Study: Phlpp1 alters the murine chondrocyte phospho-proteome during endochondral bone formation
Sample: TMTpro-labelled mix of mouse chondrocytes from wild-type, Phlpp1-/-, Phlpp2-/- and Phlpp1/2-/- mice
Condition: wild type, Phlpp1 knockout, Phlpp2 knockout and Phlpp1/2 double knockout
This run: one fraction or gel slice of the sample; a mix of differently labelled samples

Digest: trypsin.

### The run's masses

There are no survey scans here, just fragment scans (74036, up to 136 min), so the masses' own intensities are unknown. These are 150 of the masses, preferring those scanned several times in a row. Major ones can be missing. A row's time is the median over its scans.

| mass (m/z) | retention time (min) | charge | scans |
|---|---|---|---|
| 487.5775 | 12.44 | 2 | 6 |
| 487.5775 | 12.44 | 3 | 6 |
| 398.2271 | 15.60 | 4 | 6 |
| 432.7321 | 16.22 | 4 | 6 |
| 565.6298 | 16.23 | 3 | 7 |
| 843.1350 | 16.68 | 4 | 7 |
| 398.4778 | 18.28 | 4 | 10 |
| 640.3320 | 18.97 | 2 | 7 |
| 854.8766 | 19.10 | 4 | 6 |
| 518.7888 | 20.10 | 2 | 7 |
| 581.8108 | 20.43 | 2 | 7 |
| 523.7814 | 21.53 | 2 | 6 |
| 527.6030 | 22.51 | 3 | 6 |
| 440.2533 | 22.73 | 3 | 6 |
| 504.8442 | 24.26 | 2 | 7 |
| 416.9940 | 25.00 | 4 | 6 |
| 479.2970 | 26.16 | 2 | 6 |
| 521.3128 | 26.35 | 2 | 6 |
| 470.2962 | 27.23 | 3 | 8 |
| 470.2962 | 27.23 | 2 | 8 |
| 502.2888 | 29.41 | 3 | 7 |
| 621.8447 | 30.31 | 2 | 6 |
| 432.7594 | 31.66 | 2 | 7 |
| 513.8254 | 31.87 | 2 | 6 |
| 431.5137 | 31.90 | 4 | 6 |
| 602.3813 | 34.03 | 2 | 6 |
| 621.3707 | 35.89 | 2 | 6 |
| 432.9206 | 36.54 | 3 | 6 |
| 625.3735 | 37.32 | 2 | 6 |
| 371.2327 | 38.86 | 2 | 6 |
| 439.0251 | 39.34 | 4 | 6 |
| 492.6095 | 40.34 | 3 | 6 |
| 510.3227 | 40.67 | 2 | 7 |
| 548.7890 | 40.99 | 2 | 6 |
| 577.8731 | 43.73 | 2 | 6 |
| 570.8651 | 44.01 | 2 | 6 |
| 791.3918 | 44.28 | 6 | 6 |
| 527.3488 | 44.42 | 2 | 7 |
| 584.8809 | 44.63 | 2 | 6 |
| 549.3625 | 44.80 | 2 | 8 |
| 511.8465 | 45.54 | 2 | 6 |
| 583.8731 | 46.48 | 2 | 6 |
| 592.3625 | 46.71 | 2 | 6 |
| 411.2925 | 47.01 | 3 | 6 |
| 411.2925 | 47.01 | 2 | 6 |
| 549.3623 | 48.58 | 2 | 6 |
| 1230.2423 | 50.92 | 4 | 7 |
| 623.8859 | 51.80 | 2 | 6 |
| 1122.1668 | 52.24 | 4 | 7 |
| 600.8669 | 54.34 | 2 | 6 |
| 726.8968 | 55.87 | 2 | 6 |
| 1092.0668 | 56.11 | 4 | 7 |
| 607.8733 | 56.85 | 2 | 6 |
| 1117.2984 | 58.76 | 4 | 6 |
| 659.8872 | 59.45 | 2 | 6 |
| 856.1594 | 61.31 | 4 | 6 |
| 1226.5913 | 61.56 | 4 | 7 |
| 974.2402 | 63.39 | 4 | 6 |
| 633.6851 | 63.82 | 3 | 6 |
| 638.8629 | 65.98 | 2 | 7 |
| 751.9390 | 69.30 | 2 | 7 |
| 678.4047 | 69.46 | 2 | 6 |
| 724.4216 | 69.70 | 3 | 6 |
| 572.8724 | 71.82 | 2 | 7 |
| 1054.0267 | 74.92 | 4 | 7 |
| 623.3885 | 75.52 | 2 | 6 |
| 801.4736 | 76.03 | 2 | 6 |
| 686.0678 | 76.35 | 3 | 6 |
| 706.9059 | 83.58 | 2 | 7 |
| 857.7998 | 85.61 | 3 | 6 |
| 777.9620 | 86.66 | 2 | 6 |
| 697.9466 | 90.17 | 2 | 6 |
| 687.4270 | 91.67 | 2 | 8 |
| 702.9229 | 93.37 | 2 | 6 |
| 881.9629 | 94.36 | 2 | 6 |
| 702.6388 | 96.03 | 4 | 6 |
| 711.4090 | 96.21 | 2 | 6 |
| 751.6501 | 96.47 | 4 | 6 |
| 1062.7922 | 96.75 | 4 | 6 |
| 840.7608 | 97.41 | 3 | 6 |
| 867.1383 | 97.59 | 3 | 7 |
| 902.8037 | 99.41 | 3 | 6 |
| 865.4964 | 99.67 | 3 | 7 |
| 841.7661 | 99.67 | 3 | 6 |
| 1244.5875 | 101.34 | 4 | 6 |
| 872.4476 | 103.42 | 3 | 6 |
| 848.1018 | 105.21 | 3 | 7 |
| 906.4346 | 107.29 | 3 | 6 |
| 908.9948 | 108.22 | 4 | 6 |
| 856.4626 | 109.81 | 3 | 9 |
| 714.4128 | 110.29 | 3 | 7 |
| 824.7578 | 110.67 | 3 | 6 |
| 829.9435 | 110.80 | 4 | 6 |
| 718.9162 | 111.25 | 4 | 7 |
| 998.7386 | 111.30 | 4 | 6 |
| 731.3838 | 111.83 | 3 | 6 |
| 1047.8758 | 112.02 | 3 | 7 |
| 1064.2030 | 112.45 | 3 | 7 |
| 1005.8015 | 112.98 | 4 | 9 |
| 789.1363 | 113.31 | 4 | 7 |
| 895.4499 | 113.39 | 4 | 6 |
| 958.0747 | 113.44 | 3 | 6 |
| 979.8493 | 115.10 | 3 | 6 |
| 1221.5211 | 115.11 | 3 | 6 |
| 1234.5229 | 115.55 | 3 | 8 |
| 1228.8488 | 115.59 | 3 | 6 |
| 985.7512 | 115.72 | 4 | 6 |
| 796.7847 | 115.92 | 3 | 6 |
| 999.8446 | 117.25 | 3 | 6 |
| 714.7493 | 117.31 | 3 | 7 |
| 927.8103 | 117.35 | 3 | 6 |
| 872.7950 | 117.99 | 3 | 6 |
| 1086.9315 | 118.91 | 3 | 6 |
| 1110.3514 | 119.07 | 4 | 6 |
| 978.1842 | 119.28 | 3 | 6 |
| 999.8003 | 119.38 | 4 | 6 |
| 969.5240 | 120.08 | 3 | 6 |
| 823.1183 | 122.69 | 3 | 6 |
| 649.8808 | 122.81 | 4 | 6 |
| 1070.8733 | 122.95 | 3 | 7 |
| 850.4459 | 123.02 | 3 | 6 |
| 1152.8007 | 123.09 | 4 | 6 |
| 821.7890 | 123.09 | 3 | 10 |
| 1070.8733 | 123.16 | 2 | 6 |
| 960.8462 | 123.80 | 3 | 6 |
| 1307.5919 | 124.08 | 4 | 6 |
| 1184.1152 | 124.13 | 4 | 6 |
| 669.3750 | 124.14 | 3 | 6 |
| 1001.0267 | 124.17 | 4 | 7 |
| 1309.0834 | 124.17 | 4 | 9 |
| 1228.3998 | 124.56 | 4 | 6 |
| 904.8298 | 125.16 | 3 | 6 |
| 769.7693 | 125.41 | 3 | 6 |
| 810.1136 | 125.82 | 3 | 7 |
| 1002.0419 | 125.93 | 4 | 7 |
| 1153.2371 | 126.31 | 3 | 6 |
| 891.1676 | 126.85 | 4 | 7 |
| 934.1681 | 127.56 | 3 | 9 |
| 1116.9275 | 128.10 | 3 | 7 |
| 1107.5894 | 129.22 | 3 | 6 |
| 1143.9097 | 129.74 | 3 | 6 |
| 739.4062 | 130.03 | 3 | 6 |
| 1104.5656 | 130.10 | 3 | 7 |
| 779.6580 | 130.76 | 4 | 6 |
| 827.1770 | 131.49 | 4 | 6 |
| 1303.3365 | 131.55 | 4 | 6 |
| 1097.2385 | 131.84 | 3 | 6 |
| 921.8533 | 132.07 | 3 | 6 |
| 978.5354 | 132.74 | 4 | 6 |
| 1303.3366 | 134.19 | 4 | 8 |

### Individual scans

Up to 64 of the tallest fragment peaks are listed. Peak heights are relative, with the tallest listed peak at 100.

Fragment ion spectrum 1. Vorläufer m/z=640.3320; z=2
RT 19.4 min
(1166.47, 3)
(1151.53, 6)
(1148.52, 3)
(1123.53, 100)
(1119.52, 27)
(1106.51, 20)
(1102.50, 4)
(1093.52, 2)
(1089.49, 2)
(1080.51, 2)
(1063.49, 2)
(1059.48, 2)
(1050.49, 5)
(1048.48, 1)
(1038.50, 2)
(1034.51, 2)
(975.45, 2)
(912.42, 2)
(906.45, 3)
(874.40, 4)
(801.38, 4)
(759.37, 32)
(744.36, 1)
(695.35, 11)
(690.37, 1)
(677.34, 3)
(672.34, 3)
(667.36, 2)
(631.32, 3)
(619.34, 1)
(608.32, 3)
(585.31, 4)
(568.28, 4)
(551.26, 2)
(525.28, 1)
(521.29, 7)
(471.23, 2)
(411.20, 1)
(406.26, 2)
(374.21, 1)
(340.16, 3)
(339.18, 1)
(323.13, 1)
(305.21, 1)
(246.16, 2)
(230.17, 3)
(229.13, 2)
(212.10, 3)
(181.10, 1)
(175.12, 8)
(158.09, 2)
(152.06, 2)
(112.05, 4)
Candidate: [+304.2071]-TDSSPNQAR
Reliability: high
From: Polypyrimidine tract-binding protein 1 (Ptbp1, P17225)
Annotation: y1-17 (158.09), y1 (175.12), y2-17 (229.13), y2 (246.16), tag ion (305.21), PNQ internal (340.16), y3 (374.21), b1 (406.26), PNQA internal (411.20), y4-17 (471.23), b2 (521.29), y5-17 (568.28), y5 (585.31), b3 (608.32), precursor-18^2 (631.32), a4 (667.36), y6 (672.34), b4-18 (677.34), b4 (695.35), y7 (759.37), y8 (874.40), b6 (906.45), b7 (1034.51)

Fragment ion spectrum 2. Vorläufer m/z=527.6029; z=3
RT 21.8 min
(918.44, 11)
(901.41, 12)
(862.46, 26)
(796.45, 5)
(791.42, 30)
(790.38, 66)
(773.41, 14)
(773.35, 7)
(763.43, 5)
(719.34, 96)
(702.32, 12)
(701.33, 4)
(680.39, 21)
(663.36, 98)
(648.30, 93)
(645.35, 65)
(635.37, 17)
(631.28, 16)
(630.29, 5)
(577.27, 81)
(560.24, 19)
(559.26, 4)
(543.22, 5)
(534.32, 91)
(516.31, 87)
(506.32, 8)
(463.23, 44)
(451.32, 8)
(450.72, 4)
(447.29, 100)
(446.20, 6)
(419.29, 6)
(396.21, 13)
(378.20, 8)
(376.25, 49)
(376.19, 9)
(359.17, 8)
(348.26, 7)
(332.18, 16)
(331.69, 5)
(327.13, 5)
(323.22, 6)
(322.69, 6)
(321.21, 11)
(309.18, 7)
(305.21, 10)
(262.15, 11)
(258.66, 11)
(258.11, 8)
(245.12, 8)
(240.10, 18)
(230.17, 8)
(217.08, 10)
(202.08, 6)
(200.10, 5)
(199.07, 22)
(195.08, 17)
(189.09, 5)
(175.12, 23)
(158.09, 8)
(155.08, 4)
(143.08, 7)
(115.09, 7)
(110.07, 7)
Candidate: [+304.2071]-AASEQAAANSNSR
Reliability: high
From: Lipase maturation factor 2 (Lmf2, Q8C3X8)
Annotation: AA-28 internal (115.09), AA internal (143.08), y1-17 (158.09), y1 (175.12), SE-28 internal (189.09), SE-18 internal (199.07), QA internal (200.10), NS internal (202.08), SE internal (217.08), EQ-18 internal (240.10), y2-17 (245.12), EQ internal (258.11), y2 (262.15), tag ion (305.21), a1 (348.26), y3-17 (359.17), y3 (376.19), b1 (376.25), a2 (419.29), y4-17 (446.20), b2 (447.29), y9-18^2 (450.72), y4 (463.23), a3 (506.32), b3-18 (516.31), b3 (534.32), y5-18 (559.26), y5-17 (560.24), y5 (577.27), y6-18 (630.29), y6-17 (631.28), a4 (635.37), b4-18 (645.35), y6 (648.30), b4 (663.36), y7-18 (701.33), y7-17 (702.32), y7 (719.34), a5 (763.43), y8-17 (773.35), b5-18 (773.41), y8 (790.38), b5 (791.42), b6 (862.46), y9-17 (901.41), y9 (918.44)

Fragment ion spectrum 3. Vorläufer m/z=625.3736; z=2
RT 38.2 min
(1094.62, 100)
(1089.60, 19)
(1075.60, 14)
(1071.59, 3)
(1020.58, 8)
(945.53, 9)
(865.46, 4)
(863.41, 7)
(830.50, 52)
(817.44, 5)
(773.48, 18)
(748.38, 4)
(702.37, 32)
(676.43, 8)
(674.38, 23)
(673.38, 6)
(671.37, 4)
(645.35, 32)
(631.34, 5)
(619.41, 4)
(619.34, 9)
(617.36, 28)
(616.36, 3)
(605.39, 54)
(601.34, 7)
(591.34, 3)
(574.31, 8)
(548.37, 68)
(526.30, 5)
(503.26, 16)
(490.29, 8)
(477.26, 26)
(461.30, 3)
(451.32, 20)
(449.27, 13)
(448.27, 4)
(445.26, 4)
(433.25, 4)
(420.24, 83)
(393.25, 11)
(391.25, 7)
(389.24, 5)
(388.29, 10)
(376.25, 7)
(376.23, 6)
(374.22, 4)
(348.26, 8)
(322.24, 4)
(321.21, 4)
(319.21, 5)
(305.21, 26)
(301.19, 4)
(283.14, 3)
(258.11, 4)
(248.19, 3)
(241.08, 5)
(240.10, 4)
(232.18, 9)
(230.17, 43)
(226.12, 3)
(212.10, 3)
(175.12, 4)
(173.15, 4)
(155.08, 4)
Candidate: [+304.2071]-DGPAGPK[+304.2071]
Reliability: high
From: Collagen, type IX, alpha 3 (Col9a3, A2ACT7)
Annotation: GP internal (155.08), GPA internal (226.12), GPAG internal (283.14), tag ion (305.21), b1 (420.24), a2 (449.27), y1 (451.32), b2 (477.26), y2 (548.37), b3 (574.31), y3 (605.39), a4 (617.36), b4 (645.35), a5 (674.38), y4 (676.43), b5 (702.37), y5 (773.48), y6 (830.50)

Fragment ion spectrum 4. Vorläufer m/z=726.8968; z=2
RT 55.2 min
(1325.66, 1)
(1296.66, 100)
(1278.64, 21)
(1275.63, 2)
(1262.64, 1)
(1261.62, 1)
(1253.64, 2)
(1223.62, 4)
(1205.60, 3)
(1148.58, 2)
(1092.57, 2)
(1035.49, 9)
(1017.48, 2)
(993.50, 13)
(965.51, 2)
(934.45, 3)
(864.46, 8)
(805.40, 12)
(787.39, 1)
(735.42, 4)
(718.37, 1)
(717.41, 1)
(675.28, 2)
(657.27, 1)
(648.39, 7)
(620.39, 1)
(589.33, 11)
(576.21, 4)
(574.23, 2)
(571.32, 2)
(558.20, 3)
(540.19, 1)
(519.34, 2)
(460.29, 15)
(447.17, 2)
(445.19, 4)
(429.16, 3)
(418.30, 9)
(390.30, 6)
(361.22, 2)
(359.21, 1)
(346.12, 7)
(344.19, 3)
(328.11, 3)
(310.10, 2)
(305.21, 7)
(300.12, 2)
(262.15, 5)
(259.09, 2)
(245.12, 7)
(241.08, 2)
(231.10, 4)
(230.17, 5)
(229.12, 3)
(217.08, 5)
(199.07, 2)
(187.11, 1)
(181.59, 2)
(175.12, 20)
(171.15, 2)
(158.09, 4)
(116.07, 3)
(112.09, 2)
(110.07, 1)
Candidate: [+304.2071]-ITESEEVVSR
Reliability: high
From: Prelamin-A/C (Lmna, P48678)
Annotation: imm. R-17 (112.09), y1-17 (158.09), y1 (175.12), VS internal (187.11), ES-18 internal (199.07), ES internal (217.08), EV internal (229.12), TE internal (231.10), EE-18 internal (241.08), y2-17 (245.12), EE internal (259.09), y2 (262.15), tag ion (305.21), ESE-18 internal (328.11), y3-17 (344.19), ESE internal (346.12), y3 (361.22), a1 (390.30), b1 (418.30), SEEV internal (445.19), TESE internal (447.17), y4 (460.29), b2 (519.34), y5-18 (571.32), y5 (589.33), a3 (620.39), b3 (648.39), b4-18 (717.41), y6 (718.37), b4 (735.42), y7-18 (787.39), y7 (805.40), b5 (864.46), y8 (934.45), a6 (965.51), b6 (993.50), y9-18 (1017.48), y9 (1035.49), b7 (1092.57)

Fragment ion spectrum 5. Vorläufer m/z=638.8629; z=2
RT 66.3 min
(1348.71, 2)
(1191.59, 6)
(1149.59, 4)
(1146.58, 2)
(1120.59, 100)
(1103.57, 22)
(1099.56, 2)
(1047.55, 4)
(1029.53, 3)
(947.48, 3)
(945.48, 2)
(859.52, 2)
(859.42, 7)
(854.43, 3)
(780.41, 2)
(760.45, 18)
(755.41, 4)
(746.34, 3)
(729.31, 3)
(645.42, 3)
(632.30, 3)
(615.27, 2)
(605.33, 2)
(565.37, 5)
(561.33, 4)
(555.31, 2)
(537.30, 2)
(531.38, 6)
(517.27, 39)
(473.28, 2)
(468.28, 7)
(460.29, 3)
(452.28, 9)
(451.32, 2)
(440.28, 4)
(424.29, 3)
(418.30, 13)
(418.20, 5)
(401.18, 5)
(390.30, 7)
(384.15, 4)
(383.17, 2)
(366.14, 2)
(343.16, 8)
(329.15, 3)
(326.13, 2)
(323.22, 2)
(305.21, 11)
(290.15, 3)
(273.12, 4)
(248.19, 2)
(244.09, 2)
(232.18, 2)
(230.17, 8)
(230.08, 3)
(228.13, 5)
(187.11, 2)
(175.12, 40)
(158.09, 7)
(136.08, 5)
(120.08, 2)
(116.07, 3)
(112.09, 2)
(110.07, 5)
Candidate: [+304.2071]-ILNDVQDR
Reliability: high
From: ATP-dependent RNA helicase DDX39A (Ddx39a, Q8VDW0) (or a close relative)
Annotation: imm. R-17 (112.09), y1-17 (158.09), y1 (175.12), y2-17 (273.12), y2 (290.15), tag ion (305.21), NDV internal (329.15), LND internal (343.16), a1 (390.30), y3-17 (401.18), y3 (418.20), b1 (418.30), y4 (517.27), b2 (531.38), y5-17 (615.27), y5 (632.30), b3 (645.42), y6-17 (729.31), y6 (746.34), b4 (760.45), y7 (859.42), b5 (859.52)

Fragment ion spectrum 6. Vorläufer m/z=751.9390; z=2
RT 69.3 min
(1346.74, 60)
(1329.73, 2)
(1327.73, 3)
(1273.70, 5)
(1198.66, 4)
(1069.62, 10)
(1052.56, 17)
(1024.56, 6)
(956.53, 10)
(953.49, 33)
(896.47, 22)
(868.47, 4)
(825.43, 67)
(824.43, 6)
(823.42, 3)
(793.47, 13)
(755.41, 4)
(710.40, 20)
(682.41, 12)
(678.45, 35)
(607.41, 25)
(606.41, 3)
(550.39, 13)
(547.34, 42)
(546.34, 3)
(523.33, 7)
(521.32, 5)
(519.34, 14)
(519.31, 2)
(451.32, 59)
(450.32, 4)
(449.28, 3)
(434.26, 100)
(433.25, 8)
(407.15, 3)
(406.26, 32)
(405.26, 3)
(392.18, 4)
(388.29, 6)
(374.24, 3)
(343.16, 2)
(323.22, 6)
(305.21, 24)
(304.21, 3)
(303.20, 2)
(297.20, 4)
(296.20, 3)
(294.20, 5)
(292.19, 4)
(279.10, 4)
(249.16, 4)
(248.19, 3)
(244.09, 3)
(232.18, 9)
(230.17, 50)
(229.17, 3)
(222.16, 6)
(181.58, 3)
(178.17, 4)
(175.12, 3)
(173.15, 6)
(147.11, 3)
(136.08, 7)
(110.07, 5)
Candidate: [+304.2071]-ELYDAGVK[+304.2071]
Reliability: high
From: Annexin A2 (Anxa2, P07356)
Annotation: imm. Y (136.08), DAG internal (244.09), YD internal (279.10), tag ion (305.21), DAGV internal (343.16), LYD internal (392.18), a1 (406.26), YDAG internal (407.15), b1 (434.26), y1 (451.32), a2 (519.34), b2 (547.34), y2 (550.39), y3 (607.41), y4 (678.45), a3 (682.41), b3 (710.40), y5 (793.47), b4 (825.43), a5 (868.47), b5 (896.47), b6 (953.49), y6 (956.53), a7 (1024.56), b7 (1052.56), y7 (1069.62)

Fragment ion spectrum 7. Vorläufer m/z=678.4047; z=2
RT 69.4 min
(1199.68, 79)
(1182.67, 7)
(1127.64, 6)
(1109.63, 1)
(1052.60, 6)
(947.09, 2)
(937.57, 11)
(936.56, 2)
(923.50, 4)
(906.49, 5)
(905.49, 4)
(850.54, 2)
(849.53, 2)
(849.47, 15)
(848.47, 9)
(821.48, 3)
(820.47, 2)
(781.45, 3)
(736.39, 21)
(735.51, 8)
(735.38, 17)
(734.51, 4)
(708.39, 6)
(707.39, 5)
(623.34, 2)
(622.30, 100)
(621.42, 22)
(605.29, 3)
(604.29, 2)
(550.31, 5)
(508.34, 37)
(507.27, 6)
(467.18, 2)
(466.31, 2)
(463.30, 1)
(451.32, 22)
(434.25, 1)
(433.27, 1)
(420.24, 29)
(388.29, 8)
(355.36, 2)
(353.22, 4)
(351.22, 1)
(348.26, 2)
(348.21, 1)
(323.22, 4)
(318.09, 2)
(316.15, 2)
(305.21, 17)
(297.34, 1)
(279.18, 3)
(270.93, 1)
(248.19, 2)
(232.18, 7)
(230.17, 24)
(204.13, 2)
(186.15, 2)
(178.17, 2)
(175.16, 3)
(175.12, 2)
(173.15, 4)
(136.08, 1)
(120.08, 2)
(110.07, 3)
Candidate: [+304.2071]-DSDILGK[+304.2071]
Reliability: high
From: 10 kDa heat shock protein, mitochondrial (Hspe1, Q64433)
Annotation: tag ion (305.21), SDI internal (316.15), b1 (420.24), y1 (451.32), b2 (507.27), y2 (508.34), b3-18 (604.29), y3 (621.42), b3 (622.30), a4 (707.39), y4 (734.51), b4 (735.38), a5 (820.47), b5 (848.47), y5 (849.53), b6 (905.49), b6 iso1 (906.49), y6 (936.56)

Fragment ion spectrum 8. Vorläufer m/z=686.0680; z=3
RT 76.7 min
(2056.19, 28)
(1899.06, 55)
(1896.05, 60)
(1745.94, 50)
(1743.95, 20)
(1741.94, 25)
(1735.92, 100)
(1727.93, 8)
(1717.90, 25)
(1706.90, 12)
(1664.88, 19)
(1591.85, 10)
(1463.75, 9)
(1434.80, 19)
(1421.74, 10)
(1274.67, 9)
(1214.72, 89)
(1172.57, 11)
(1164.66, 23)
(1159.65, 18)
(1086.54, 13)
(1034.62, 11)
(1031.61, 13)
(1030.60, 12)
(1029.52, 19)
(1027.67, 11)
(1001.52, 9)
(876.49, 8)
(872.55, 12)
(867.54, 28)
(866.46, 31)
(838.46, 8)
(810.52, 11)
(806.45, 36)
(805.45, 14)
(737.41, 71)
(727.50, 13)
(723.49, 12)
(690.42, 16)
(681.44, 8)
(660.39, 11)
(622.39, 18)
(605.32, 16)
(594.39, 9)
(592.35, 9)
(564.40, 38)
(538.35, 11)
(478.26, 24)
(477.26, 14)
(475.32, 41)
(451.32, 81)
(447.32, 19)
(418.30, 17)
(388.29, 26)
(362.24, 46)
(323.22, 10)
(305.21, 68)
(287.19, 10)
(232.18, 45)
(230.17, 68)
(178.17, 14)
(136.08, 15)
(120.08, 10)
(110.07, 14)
Candidate: [+304.2071]-GLFDEYGSK[+304.2071]K[+304.2071]
Reliability: high
From: Endoplasmin (Hsp90b1, P08113)
Annotation: imm. F (120.08), imm. Y (136.08), tag ion (305.21), b1 (362.24), a2 (447.32), y1 (451.32), b2 (475.32), a3 (594.39), b3 (622.39), y6^2 (660.39), b4 (737.41), a5 (838.46), b5 (866.46), a6 (1001.52), y4 (1027.67), b6 (1029.52), b7 (1086.54), y7 (1434.80), precursor (2056.19)

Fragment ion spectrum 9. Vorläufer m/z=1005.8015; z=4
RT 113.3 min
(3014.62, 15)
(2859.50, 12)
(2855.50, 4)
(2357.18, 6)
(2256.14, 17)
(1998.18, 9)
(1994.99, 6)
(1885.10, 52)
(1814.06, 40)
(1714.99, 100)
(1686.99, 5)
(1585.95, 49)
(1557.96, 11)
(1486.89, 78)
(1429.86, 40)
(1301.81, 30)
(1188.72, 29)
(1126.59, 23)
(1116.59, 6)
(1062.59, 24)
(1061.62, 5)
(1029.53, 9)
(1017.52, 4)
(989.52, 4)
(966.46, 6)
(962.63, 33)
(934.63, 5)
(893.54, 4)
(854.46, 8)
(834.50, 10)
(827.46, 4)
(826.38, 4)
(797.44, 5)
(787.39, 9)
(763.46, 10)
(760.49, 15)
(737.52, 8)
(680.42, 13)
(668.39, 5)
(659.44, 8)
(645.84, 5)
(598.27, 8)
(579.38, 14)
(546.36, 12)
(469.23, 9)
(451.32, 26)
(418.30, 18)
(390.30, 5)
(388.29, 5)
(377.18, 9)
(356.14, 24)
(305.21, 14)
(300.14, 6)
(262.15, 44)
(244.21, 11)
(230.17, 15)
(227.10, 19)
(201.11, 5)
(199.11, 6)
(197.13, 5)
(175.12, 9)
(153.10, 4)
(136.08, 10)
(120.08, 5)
Candidate: [+304.2071]-K[+304.2071]GPAPELQGVEVALAPEELELDPMAM[+15.9949]TQK[+304.2071]
Reliability: high
From: Splicing factor 3B subunit 2 (Sf3b2, Q3UJB0)
Annotation: PE-28 internal (199.11), PE internal (227.10), PMA internal (300.14), tag ion (305.21), PEE internal (356.14), y1 (451.32), PEEL internal (469.23), y2 (579.38), PEELE internal (598.27), y3 (680.42), b1 (737.52), y4-64 (763.46), y4 (827.46), y5-64 (834.50), a4 (934.63), b4 (962.63), y6 (1029.53), y7-64 (1062.59), y7 (1126.59), b6 (1188.72), b7 (1301.81), b8 (1429.86), b9 (1486.89), a10 (1557.96), b10 (1585.95), a11 (1686.99), b11 (1714.99), b12 (1814.06), b13 (1885.10), b14 (1998.18)

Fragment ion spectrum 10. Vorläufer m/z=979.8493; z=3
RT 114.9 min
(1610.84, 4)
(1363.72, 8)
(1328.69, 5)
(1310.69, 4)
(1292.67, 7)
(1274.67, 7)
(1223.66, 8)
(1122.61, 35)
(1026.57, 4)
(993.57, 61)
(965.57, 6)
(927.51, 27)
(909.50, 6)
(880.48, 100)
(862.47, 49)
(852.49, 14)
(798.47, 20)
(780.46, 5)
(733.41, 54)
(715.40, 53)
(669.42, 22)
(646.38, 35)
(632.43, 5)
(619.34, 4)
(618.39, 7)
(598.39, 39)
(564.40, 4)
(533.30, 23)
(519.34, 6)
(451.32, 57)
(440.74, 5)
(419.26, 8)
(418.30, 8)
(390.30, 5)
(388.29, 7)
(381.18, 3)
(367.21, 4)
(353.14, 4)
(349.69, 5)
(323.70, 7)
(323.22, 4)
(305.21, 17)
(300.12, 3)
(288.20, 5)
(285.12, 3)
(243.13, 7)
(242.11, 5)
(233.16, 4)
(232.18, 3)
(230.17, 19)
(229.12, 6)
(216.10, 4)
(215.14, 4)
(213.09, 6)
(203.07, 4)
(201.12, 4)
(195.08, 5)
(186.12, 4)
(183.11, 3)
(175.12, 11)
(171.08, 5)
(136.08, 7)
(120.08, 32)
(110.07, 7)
Candidate: [+304.2071]-NNLSFIETSALDSTNVEEAFK[+304.2071]
Reliability: high
From: Ras-related protein Rab-11B (Rab11b, P46638)
Annotation: imm. F (120.08), LS-18 internal (183.11), LS internal (201.12), DS internal (203.07), IE-28 internal (215.14), TN internal (216.10), LD internal (229.12), IE internal (243.13), tag ion (305.21), b1 (419.26), y1 (451.32), b2 (533.30), y2 (598.39), a3 (618.39), b3 (646.38), y3 (669.42), b4-18 (715.40), b4 (733.41), y4-18 (780.46), y4 (798.47), a5 (852.49), b5-18 (862.47), b5 (880.48), y5-18 (909.50), y5 (927.51), a6 (965.57), b6 (993.57), y6 (1026.57), b7 (1122.61), b8 (1223.66), b9-18 (1292.67), b9 (1310.69), y9 (1328.69), b10-18 (1363.72)

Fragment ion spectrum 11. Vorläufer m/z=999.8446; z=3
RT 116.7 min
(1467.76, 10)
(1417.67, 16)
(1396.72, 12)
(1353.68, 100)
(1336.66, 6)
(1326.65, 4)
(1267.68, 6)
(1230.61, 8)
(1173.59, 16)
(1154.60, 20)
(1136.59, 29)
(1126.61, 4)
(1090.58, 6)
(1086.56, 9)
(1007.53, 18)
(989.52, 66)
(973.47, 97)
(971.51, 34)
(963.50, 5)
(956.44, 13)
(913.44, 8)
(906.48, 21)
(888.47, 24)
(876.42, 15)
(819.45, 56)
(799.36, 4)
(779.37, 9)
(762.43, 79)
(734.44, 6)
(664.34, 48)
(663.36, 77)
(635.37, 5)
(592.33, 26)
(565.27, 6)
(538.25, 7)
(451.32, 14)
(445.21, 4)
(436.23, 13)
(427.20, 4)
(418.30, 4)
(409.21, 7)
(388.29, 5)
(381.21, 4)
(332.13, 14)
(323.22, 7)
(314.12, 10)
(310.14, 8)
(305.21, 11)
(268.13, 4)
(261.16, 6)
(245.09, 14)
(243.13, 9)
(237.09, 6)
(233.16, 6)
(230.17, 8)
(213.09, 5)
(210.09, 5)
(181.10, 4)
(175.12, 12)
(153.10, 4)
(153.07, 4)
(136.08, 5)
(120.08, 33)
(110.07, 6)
Candidate: [+304.2071]-GTEAVGSTFLEAIPM[+15.9949]SLPPDVEFNR
Reliability: medium
Not ruled out: [+304.2071]-GTEAVGSTFLEAIP[+15.9949]MSLPPDVEFNR, very low
The doubt is over which residue is modified.
From: Alpha-1-antiproteinase (SERPINA1, P34955, Bos taurus), a common contaminant
Annotation (top candidate): imm. F (120.08), y1 (175.12), PD internal (213.09), FL-28 internal (233.16), LE internal (243.13), PM[+15.9949] internal (245.09), FL internal (261.16), tag ion (305.21), PPD internal (310.14), PM[+15.9949]S-18 internal (314.12), PM[+15.9949]S internal (332.13), PPDV internal (409.21), y3 (436.23), IPM[+15.9949]S internal (445.21), PPDVE internal (538.25), y4 (565.27), b3 (592.33), a4 (635.37), b4 (663.36), y5 (664.34), a5 (734.44), b5 (762.43), y6 (779.37), b6 (819.45), y7 (876.42), b7-18 (888.47), b7 (906.48), y8-17 (956.44), y8 (973.47), b8-18 (989.52), b8 (1007.53), y9 (1086.56), a9 (1126.61), b9-18 (1136.59), b9 (1154.60), y10 (1173.59), b10 (1267.68), y12-64 (1353.68), b11 (1396.72), y12 (1417.67), b12 (1467.76)

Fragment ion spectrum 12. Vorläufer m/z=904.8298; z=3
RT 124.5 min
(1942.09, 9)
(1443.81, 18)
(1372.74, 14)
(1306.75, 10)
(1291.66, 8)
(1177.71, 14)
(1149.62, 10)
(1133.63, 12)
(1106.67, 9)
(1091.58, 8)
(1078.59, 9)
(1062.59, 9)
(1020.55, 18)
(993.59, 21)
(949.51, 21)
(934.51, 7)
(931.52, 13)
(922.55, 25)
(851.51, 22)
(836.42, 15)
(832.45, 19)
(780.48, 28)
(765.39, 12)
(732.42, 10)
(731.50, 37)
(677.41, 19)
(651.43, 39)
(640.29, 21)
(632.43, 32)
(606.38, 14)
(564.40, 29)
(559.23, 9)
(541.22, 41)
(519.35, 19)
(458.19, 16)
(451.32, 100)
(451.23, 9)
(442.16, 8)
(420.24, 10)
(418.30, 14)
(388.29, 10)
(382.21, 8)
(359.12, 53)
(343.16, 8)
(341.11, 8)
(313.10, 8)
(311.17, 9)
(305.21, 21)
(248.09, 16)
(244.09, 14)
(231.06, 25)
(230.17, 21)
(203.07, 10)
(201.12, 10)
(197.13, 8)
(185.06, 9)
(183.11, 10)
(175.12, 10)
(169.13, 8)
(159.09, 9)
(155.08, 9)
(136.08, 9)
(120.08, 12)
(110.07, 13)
Candidate: DDQVTVIGAGVTLHEALAAAESLK[+304.2071]
Reliability: high
From: Transketolase (Tkt, P40142)
Annotation: imm. H (110.07), VT-18 internal (183.11), VT internal (201.12), a2 (203.07), b2 (231.06), DQ internal (244.09), tag ion (305.21), b3-18 (341.11), DQV internal (343.16), b3 (359.12), LHEA internal (451.23), y1 (451.32), b4 (458.19), b5-18 (541.22), b5 (559.23), y2 (564.40), b6-18 (640.29), y3 (651.43), y4 (780.48), y5 (851.51), y6 (922.55), y7 (993.59), y8 (1106.67), y9 (1177.71), y10 (1306.75), y11 (1443.81), y17 (1942.09)

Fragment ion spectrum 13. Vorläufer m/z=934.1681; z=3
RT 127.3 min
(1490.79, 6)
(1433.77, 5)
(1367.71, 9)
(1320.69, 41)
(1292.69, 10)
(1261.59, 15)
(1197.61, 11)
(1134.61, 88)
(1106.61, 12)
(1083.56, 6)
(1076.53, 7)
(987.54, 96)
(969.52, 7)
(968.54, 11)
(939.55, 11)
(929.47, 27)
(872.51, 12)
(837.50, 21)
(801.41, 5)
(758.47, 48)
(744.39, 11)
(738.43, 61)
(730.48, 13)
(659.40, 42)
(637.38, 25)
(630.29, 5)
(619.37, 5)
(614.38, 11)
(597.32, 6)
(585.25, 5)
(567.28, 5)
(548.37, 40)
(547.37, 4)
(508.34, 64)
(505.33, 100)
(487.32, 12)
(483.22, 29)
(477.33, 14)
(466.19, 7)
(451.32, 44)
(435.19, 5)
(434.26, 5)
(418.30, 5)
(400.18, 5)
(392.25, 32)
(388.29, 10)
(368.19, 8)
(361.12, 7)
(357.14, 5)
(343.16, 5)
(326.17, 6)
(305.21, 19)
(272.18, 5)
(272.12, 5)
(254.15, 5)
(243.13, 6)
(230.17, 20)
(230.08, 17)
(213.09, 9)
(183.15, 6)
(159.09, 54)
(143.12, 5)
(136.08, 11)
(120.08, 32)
Candidate: [+304.2071]-SLPGVNDFWLGINDMVTEGK[+304.2071]
Reliability: high
From: C-type lectin domain family 3 member A (Clec3a, Q9EPW4)
Annotation: imm. F (120.08), imm. W (159.09), ND internal (230.08), PGV internal (254.15), tag ion (305.21), IND internal (343.16), NDM internal (361.12), PGVN internal (368.19), b1 (392.25), GIND internal (400.18), y1 (451.32), a2 (477.33), PGVND internal (483.22), b2-18 (487.32), b2 (505.33), y2 (508.34), y3-18 (619.37), PGVNDF internal (630.29), y3 (637.38), b4 (659.40), a5 (730.48), y4 (738.43), b5 (758.47), y5 (837.50), b6 (872.51), y6 (968.54), b7-18 (969.52), b7 (987.54), y7 (1083.56), a8 (1106.61), b8 (1134.61), y8 (1197.61), y9-18 (1292.69), b9 (1320.69), y10 (1367.71), b10 (1433.77), b11 (1490.79)

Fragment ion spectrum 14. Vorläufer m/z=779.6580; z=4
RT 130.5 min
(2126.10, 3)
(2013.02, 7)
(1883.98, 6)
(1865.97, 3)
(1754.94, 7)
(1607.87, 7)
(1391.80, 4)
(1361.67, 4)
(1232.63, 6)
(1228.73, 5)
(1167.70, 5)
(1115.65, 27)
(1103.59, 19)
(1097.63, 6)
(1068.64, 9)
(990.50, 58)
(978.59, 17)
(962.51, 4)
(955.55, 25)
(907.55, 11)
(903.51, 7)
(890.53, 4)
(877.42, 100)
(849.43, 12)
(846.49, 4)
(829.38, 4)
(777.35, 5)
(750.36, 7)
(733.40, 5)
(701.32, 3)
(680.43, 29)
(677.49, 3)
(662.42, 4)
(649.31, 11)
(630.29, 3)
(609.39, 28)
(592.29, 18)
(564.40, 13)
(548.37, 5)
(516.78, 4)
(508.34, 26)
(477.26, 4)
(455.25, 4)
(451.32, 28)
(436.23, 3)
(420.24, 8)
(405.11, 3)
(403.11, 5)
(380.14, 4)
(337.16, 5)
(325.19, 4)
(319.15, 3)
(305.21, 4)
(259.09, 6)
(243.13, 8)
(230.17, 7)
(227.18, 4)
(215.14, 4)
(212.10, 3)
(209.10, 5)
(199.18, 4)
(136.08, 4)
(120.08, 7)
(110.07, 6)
Candidate: [+304.2071]-DGN[+0.9840]GEVLLEEFSEYIHAQVATGK[+304.2071]
Reliability: high
From: Peptidyl-prolyl cis-trans isomerase FKBP9 (Fkbp9, Q9Z247)
Annotation: imm. H (110.07), imm. F (120.08), imm. Y (136.08), LL-28 internal (199.18), HA internal (209.10), LE-28 internal (215.14), LL internal (227.18), LE internal (243.13), EE internal (259.09), tag ion (305.21), HAQ internal (337.16), SEY internal (380.14), b1 (420.24), HAQV internal (436.23), y1 (451.32), b2 (477.26), y2 (508.34), b3 (592.29), y3 (609.39), b4 (649.31), y4-18 (662.42), y4 (680.43), a6 (849.43), b6 (877.42), y6-17 (890.53), y6 (907.55), a7 (962.51), y7 (978.59), b7 (990.50), y8-18 (1097.63), b8 (1103.59), y8 (1115.65), y9 (1228.73), b9 (1232.63), b10 (1361.67), y10 (1391.80), y12 (1607.87), y13 (1754.94), y14-18 (1865.97), y14 (1883.98), y15 (2013.02), y16 (2126.10)

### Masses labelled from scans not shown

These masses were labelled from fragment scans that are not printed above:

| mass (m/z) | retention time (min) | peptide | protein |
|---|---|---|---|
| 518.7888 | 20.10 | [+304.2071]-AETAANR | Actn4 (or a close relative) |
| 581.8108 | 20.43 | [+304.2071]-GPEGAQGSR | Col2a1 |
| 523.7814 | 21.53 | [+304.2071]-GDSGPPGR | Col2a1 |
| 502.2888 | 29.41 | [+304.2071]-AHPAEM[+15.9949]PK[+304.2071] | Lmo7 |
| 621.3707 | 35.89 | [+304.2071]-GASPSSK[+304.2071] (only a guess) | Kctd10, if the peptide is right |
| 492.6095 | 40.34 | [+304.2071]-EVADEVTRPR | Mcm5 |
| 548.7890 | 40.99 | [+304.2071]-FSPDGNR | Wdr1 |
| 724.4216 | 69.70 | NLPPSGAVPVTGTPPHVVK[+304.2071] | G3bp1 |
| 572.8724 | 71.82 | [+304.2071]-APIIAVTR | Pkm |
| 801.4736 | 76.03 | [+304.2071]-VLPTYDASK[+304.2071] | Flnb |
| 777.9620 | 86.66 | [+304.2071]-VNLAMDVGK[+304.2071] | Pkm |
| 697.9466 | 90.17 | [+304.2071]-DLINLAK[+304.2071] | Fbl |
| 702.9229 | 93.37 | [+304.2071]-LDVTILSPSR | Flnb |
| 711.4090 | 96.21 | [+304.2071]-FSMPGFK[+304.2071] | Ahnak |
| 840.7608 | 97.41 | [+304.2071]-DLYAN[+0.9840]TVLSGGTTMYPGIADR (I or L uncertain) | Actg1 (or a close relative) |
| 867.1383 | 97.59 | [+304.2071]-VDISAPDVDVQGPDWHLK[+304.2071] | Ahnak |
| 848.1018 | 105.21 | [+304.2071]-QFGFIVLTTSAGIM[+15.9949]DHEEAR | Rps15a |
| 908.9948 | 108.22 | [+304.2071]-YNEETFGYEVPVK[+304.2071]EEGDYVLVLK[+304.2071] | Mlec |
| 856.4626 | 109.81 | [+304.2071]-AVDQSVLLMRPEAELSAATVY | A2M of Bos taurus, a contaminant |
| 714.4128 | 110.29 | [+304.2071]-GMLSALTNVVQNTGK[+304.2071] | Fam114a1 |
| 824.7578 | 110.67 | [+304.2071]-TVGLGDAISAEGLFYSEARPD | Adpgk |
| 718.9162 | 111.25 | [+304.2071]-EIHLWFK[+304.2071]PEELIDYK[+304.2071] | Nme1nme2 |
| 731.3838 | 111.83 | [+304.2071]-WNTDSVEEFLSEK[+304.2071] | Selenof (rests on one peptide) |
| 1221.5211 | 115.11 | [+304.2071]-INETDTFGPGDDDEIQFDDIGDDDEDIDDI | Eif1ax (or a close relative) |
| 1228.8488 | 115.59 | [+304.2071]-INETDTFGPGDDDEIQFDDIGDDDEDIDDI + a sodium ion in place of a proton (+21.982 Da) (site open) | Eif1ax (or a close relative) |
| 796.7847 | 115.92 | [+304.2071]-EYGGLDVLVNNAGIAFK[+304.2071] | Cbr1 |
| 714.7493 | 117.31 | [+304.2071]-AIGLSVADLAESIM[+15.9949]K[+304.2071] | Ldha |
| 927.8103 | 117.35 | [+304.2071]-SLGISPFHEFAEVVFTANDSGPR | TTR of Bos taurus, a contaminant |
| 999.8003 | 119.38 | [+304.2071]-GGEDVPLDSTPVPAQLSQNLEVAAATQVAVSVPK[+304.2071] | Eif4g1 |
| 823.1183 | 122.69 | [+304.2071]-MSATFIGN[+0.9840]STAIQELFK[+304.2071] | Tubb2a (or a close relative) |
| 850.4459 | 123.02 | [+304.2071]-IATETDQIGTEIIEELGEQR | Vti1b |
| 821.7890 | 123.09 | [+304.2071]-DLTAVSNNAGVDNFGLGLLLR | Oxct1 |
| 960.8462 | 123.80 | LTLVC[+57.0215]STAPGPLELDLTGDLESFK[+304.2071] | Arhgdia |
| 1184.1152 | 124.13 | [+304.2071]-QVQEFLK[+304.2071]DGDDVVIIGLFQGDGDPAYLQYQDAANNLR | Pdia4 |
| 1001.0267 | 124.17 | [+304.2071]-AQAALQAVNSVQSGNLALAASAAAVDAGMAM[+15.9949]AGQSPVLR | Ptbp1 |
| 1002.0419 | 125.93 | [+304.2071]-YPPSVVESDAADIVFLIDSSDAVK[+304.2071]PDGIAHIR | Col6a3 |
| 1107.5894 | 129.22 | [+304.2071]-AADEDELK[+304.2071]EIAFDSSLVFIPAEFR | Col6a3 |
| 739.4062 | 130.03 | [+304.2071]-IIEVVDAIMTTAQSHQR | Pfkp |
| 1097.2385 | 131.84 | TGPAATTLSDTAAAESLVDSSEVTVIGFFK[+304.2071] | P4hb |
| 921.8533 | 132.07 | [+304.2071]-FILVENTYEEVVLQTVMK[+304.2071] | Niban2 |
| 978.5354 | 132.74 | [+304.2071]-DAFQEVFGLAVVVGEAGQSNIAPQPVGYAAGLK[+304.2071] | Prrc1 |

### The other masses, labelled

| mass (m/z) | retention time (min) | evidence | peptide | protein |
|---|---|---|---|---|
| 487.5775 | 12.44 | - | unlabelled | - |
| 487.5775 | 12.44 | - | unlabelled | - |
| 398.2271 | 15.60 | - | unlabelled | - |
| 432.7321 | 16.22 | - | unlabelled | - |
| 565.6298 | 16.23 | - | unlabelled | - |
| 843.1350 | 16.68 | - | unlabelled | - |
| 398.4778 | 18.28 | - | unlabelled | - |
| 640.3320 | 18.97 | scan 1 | [+304.2071]-TDSSPNQAR | Ptbp1 |
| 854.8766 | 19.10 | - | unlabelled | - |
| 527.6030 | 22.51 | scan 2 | [+304.2071]-AASEQAAANSNSR | Lmf2 |
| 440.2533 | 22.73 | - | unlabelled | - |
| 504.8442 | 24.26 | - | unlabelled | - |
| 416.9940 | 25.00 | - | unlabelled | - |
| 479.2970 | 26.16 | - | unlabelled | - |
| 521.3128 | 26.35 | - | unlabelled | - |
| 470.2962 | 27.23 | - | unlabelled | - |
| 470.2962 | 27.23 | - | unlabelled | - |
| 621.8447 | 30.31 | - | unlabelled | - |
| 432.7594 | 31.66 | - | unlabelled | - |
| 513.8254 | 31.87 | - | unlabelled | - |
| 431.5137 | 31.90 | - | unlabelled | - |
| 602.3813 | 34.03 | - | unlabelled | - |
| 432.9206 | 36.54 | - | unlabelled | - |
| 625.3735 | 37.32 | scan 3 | [+304.2071]-DGPAGPK[+304.2071] | Col9a3 |
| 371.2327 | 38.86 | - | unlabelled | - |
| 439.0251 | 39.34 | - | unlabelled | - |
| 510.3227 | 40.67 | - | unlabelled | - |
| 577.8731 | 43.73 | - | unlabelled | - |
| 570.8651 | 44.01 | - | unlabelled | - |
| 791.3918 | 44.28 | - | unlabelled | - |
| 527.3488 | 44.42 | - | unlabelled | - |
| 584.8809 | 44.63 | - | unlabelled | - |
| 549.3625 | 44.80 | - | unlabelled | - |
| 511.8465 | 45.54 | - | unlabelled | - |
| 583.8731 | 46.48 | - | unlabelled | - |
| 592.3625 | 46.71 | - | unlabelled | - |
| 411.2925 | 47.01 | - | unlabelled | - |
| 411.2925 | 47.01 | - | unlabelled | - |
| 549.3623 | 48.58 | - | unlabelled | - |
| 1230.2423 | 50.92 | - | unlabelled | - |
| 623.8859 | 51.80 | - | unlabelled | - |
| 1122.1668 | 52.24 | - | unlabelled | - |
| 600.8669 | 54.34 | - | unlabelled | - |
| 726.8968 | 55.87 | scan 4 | [+304.2071]-ITESEEVVSR | Lmna |
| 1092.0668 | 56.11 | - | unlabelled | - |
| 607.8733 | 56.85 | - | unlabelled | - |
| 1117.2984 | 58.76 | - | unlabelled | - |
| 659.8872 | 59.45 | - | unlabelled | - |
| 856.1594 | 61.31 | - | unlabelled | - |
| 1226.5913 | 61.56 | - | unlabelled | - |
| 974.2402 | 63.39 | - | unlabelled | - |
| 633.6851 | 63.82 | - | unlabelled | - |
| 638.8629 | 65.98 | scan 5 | [+304.2071]-ILNDVQDR | Ddx39a (or a close relative) |
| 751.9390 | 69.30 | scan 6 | [+304.2071]-ELYDAGVK[+304.2071] | Anxa2 |
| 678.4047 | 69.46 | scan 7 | [+304.2071]-DSDILGK[+304.2071] | Hspe1 |
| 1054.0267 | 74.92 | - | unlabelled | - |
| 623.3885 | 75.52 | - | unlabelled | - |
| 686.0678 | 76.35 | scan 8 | [+304.2071]-GLFDEYGSK[+304.2071]K[+304.2071] | Hsp90b1 |
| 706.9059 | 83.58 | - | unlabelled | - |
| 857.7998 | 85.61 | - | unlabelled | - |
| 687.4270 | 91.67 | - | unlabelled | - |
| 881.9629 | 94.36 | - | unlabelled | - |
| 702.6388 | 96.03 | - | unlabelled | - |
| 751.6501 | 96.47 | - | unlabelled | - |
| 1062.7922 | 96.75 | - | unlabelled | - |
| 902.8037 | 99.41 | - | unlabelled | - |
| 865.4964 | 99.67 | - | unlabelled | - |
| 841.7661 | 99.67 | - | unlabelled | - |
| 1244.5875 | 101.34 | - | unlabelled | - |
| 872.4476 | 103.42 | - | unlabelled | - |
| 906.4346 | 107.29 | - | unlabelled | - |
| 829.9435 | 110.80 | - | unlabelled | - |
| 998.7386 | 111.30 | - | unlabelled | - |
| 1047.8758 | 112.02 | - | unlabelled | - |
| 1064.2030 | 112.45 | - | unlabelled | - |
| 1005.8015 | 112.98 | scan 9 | [+304.2071]-K[+304.2071]GPAPELQGVEVALAPEELELDPMAM[+15.9949]TQK[+304.2071] | Sf3b2 |
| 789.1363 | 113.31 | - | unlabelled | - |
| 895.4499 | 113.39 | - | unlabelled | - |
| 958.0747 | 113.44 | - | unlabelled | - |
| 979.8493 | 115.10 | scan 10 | [+304.2071]-NNLSFIETSALDSTNVEEAFK[+304.2071] | Rab11b |
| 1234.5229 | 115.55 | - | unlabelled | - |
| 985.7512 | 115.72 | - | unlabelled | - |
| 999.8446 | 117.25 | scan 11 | [+304.2071]-GTEAVGSTFLEAIPM[+15.9949]SLPPDVEFNR (site uncertain) | SERPINA1 of Bos taurus, a contaminant |
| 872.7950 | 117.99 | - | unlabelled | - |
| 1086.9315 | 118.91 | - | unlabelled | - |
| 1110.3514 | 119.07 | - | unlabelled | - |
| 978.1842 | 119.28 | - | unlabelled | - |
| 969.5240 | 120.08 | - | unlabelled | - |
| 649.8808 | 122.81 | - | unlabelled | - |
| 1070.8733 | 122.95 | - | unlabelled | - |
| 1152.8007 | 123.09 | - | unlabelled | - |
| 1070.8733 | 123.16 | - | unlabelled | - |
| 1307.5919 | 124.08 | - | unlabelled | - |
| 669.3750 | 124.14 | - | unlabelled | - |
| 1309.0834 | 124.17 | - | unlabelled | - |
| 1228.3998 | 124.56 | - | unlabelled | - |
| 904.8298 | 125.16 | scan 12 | DDQVTVIGAGVTLHEALAAAESLK[+304.2071] | Tkt |
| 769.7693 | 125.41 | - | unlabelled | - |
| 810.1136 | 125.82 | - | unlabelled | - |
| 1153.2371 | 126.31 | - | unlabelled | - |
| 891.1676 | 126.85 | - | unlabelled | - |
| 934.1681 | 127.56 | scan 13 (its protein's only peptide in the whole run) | [+304.2071]-SLPGVNDFWLGINDMVTEGK[+304.2071] | Clec3a (rests on one peptide) |
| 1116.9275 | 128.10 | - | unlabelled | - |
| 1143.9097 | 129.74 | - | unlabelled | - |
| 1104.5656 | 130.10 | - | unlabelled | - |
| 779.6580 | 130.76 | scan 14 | [+304.2071]-DGN[+0.9840]GEVLLEEFSEYIHAQVATGK[+304.2071] | Fkbp9 |
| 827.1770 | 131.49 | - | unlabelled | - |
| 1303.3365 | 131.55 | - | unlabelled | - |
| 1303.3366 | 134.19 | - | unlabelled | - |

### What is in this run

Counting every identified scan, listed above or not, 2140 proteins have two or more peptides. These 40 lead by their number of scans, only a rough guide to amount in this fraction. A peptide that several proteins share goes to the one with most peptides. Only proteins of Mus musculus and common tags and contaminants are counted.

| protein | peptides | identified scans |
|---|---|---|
| AHNAK nucleoprotein (Ahnak, E9Q616) | 55 | 133 |
| Collagen alpha-3(VI) chain (Col6a3, E9PWQ3) | 44 | 123 |
| Collagen alpha-1(II) chain (Col2a1, P28481) | 30 | 115 |
| Elongation factor 1-alpha 1 (Eef1a1, P10126) | 18 | 112 |
| Glyceraldehyde-3-phosphate dehydrogenase (Gapdh, P16858) | 21 | 110 |
| Pyruvate kinase PKM (Pkm, P52480) | 22 | 108 |
| Plectin (Plec, Q9QXS1) | 61 | 103 |
| Heat shock protein HSP 90-beta (Hsp90ab1, P11499) | 21 | 101 |
| Transmembrane emp24 domain-containing protein 10 (Tmed10, Q9D1D4) | 5 | 90 |
| Endoplasmin (Hsp90b1, P08113) | 16 | 87 |
| Heat shock cognate 71 kDa protein (Hspa8, P63017) | 24 | 76 |
| Actin, cytoplasmic 2 (Actg1, P63260) | 22 | 74 |
| Albumin (ALB, P02769, Bos taurus), a common contaminant | 23 | 69 |
| Protein disulfide-isomerase A3 (Pdia3, P27773) | 19 | 68 |
| Elongation factor 2 (Eef2, P58252) | 21 | 65 |
| Fibronectin (Fn1, P11276) | 30 | 62 |
| Filamin-B (Flnb, Q80X90) | 28 | 62 |
| Myosin-9 (Myh9, Q8VDD5) | 25 | 61 |
| Annexin A5 (Anxa5, P48036) | 12 | 60 |
| Fructose-bisphosphate aldolase A (Aldoa, P05064) | 14 | 59 |
| Talin-1 (Tln1, P26039) | 25 | 58 |
| Cytoplasmic dynein 1 heavy chain 1 (Dync1h1, Q9JHU4) | 30 | 56 |
| Profilin-1 (Pfn1, P62962) | 5 | 55 |
| Vimentin (Vim, P20152) | 26 | 54 |
| Filamin-A (Flna, Q8BTM8) | 24 | 54 |
| Moesin (Msn, P26041) | 20 | 54 |
| ATP synthase F(1) complex subunit alpha, mitochondrial (Atp5f1a, Q03265) | 16 | 54 |
| Protein disulfide-isomerase (P4hb, P09103) | 13 | 54 |
| Clathrin heavy chain 1 (Cltc, Q68FD5) | 18 | 53 |
| Keratin, type II cytoskeletal 1 (KRT1, P04264, Homo sapiens), a common contaminant | 18 | 53 |
| Transitional endoplasmic reticulum ATPase (Vcp, Q01853) | 17 | 53 |
| Annexin A2 (Anxa2, P07356) | 14 | 53 |
| Eukaryotic translation initiation factor 3 subunit A (Eif3a, P23116) | 25 | 49 |
| Alpha-enolase (Eno1, P17182) | 24 | 49 |
| Alpha-2-macroglobulin (A2M, Q7SIH1, Bos taurus), a common contaminant | 19 | 48 |
| Heterogeneous nuclear ribonucleoprotein U (Hnrnpu, Q8VEK3) | 18 | 48 |
| Histone H2A type 1-B (H2ac4, C0HKE1) (or a close relative) | 9 | 48 |
| Alpha-actinin-4 (Actn4, P57780) | 16 | 47 |
| T-complex protein 1 subunit theta (Cct8, P42932) | 12 | 47 |
| ATP synthase F(1) complex catalytic subunit beta, mitochondrial (Atp5f1b, P56480) | 13 | 43 |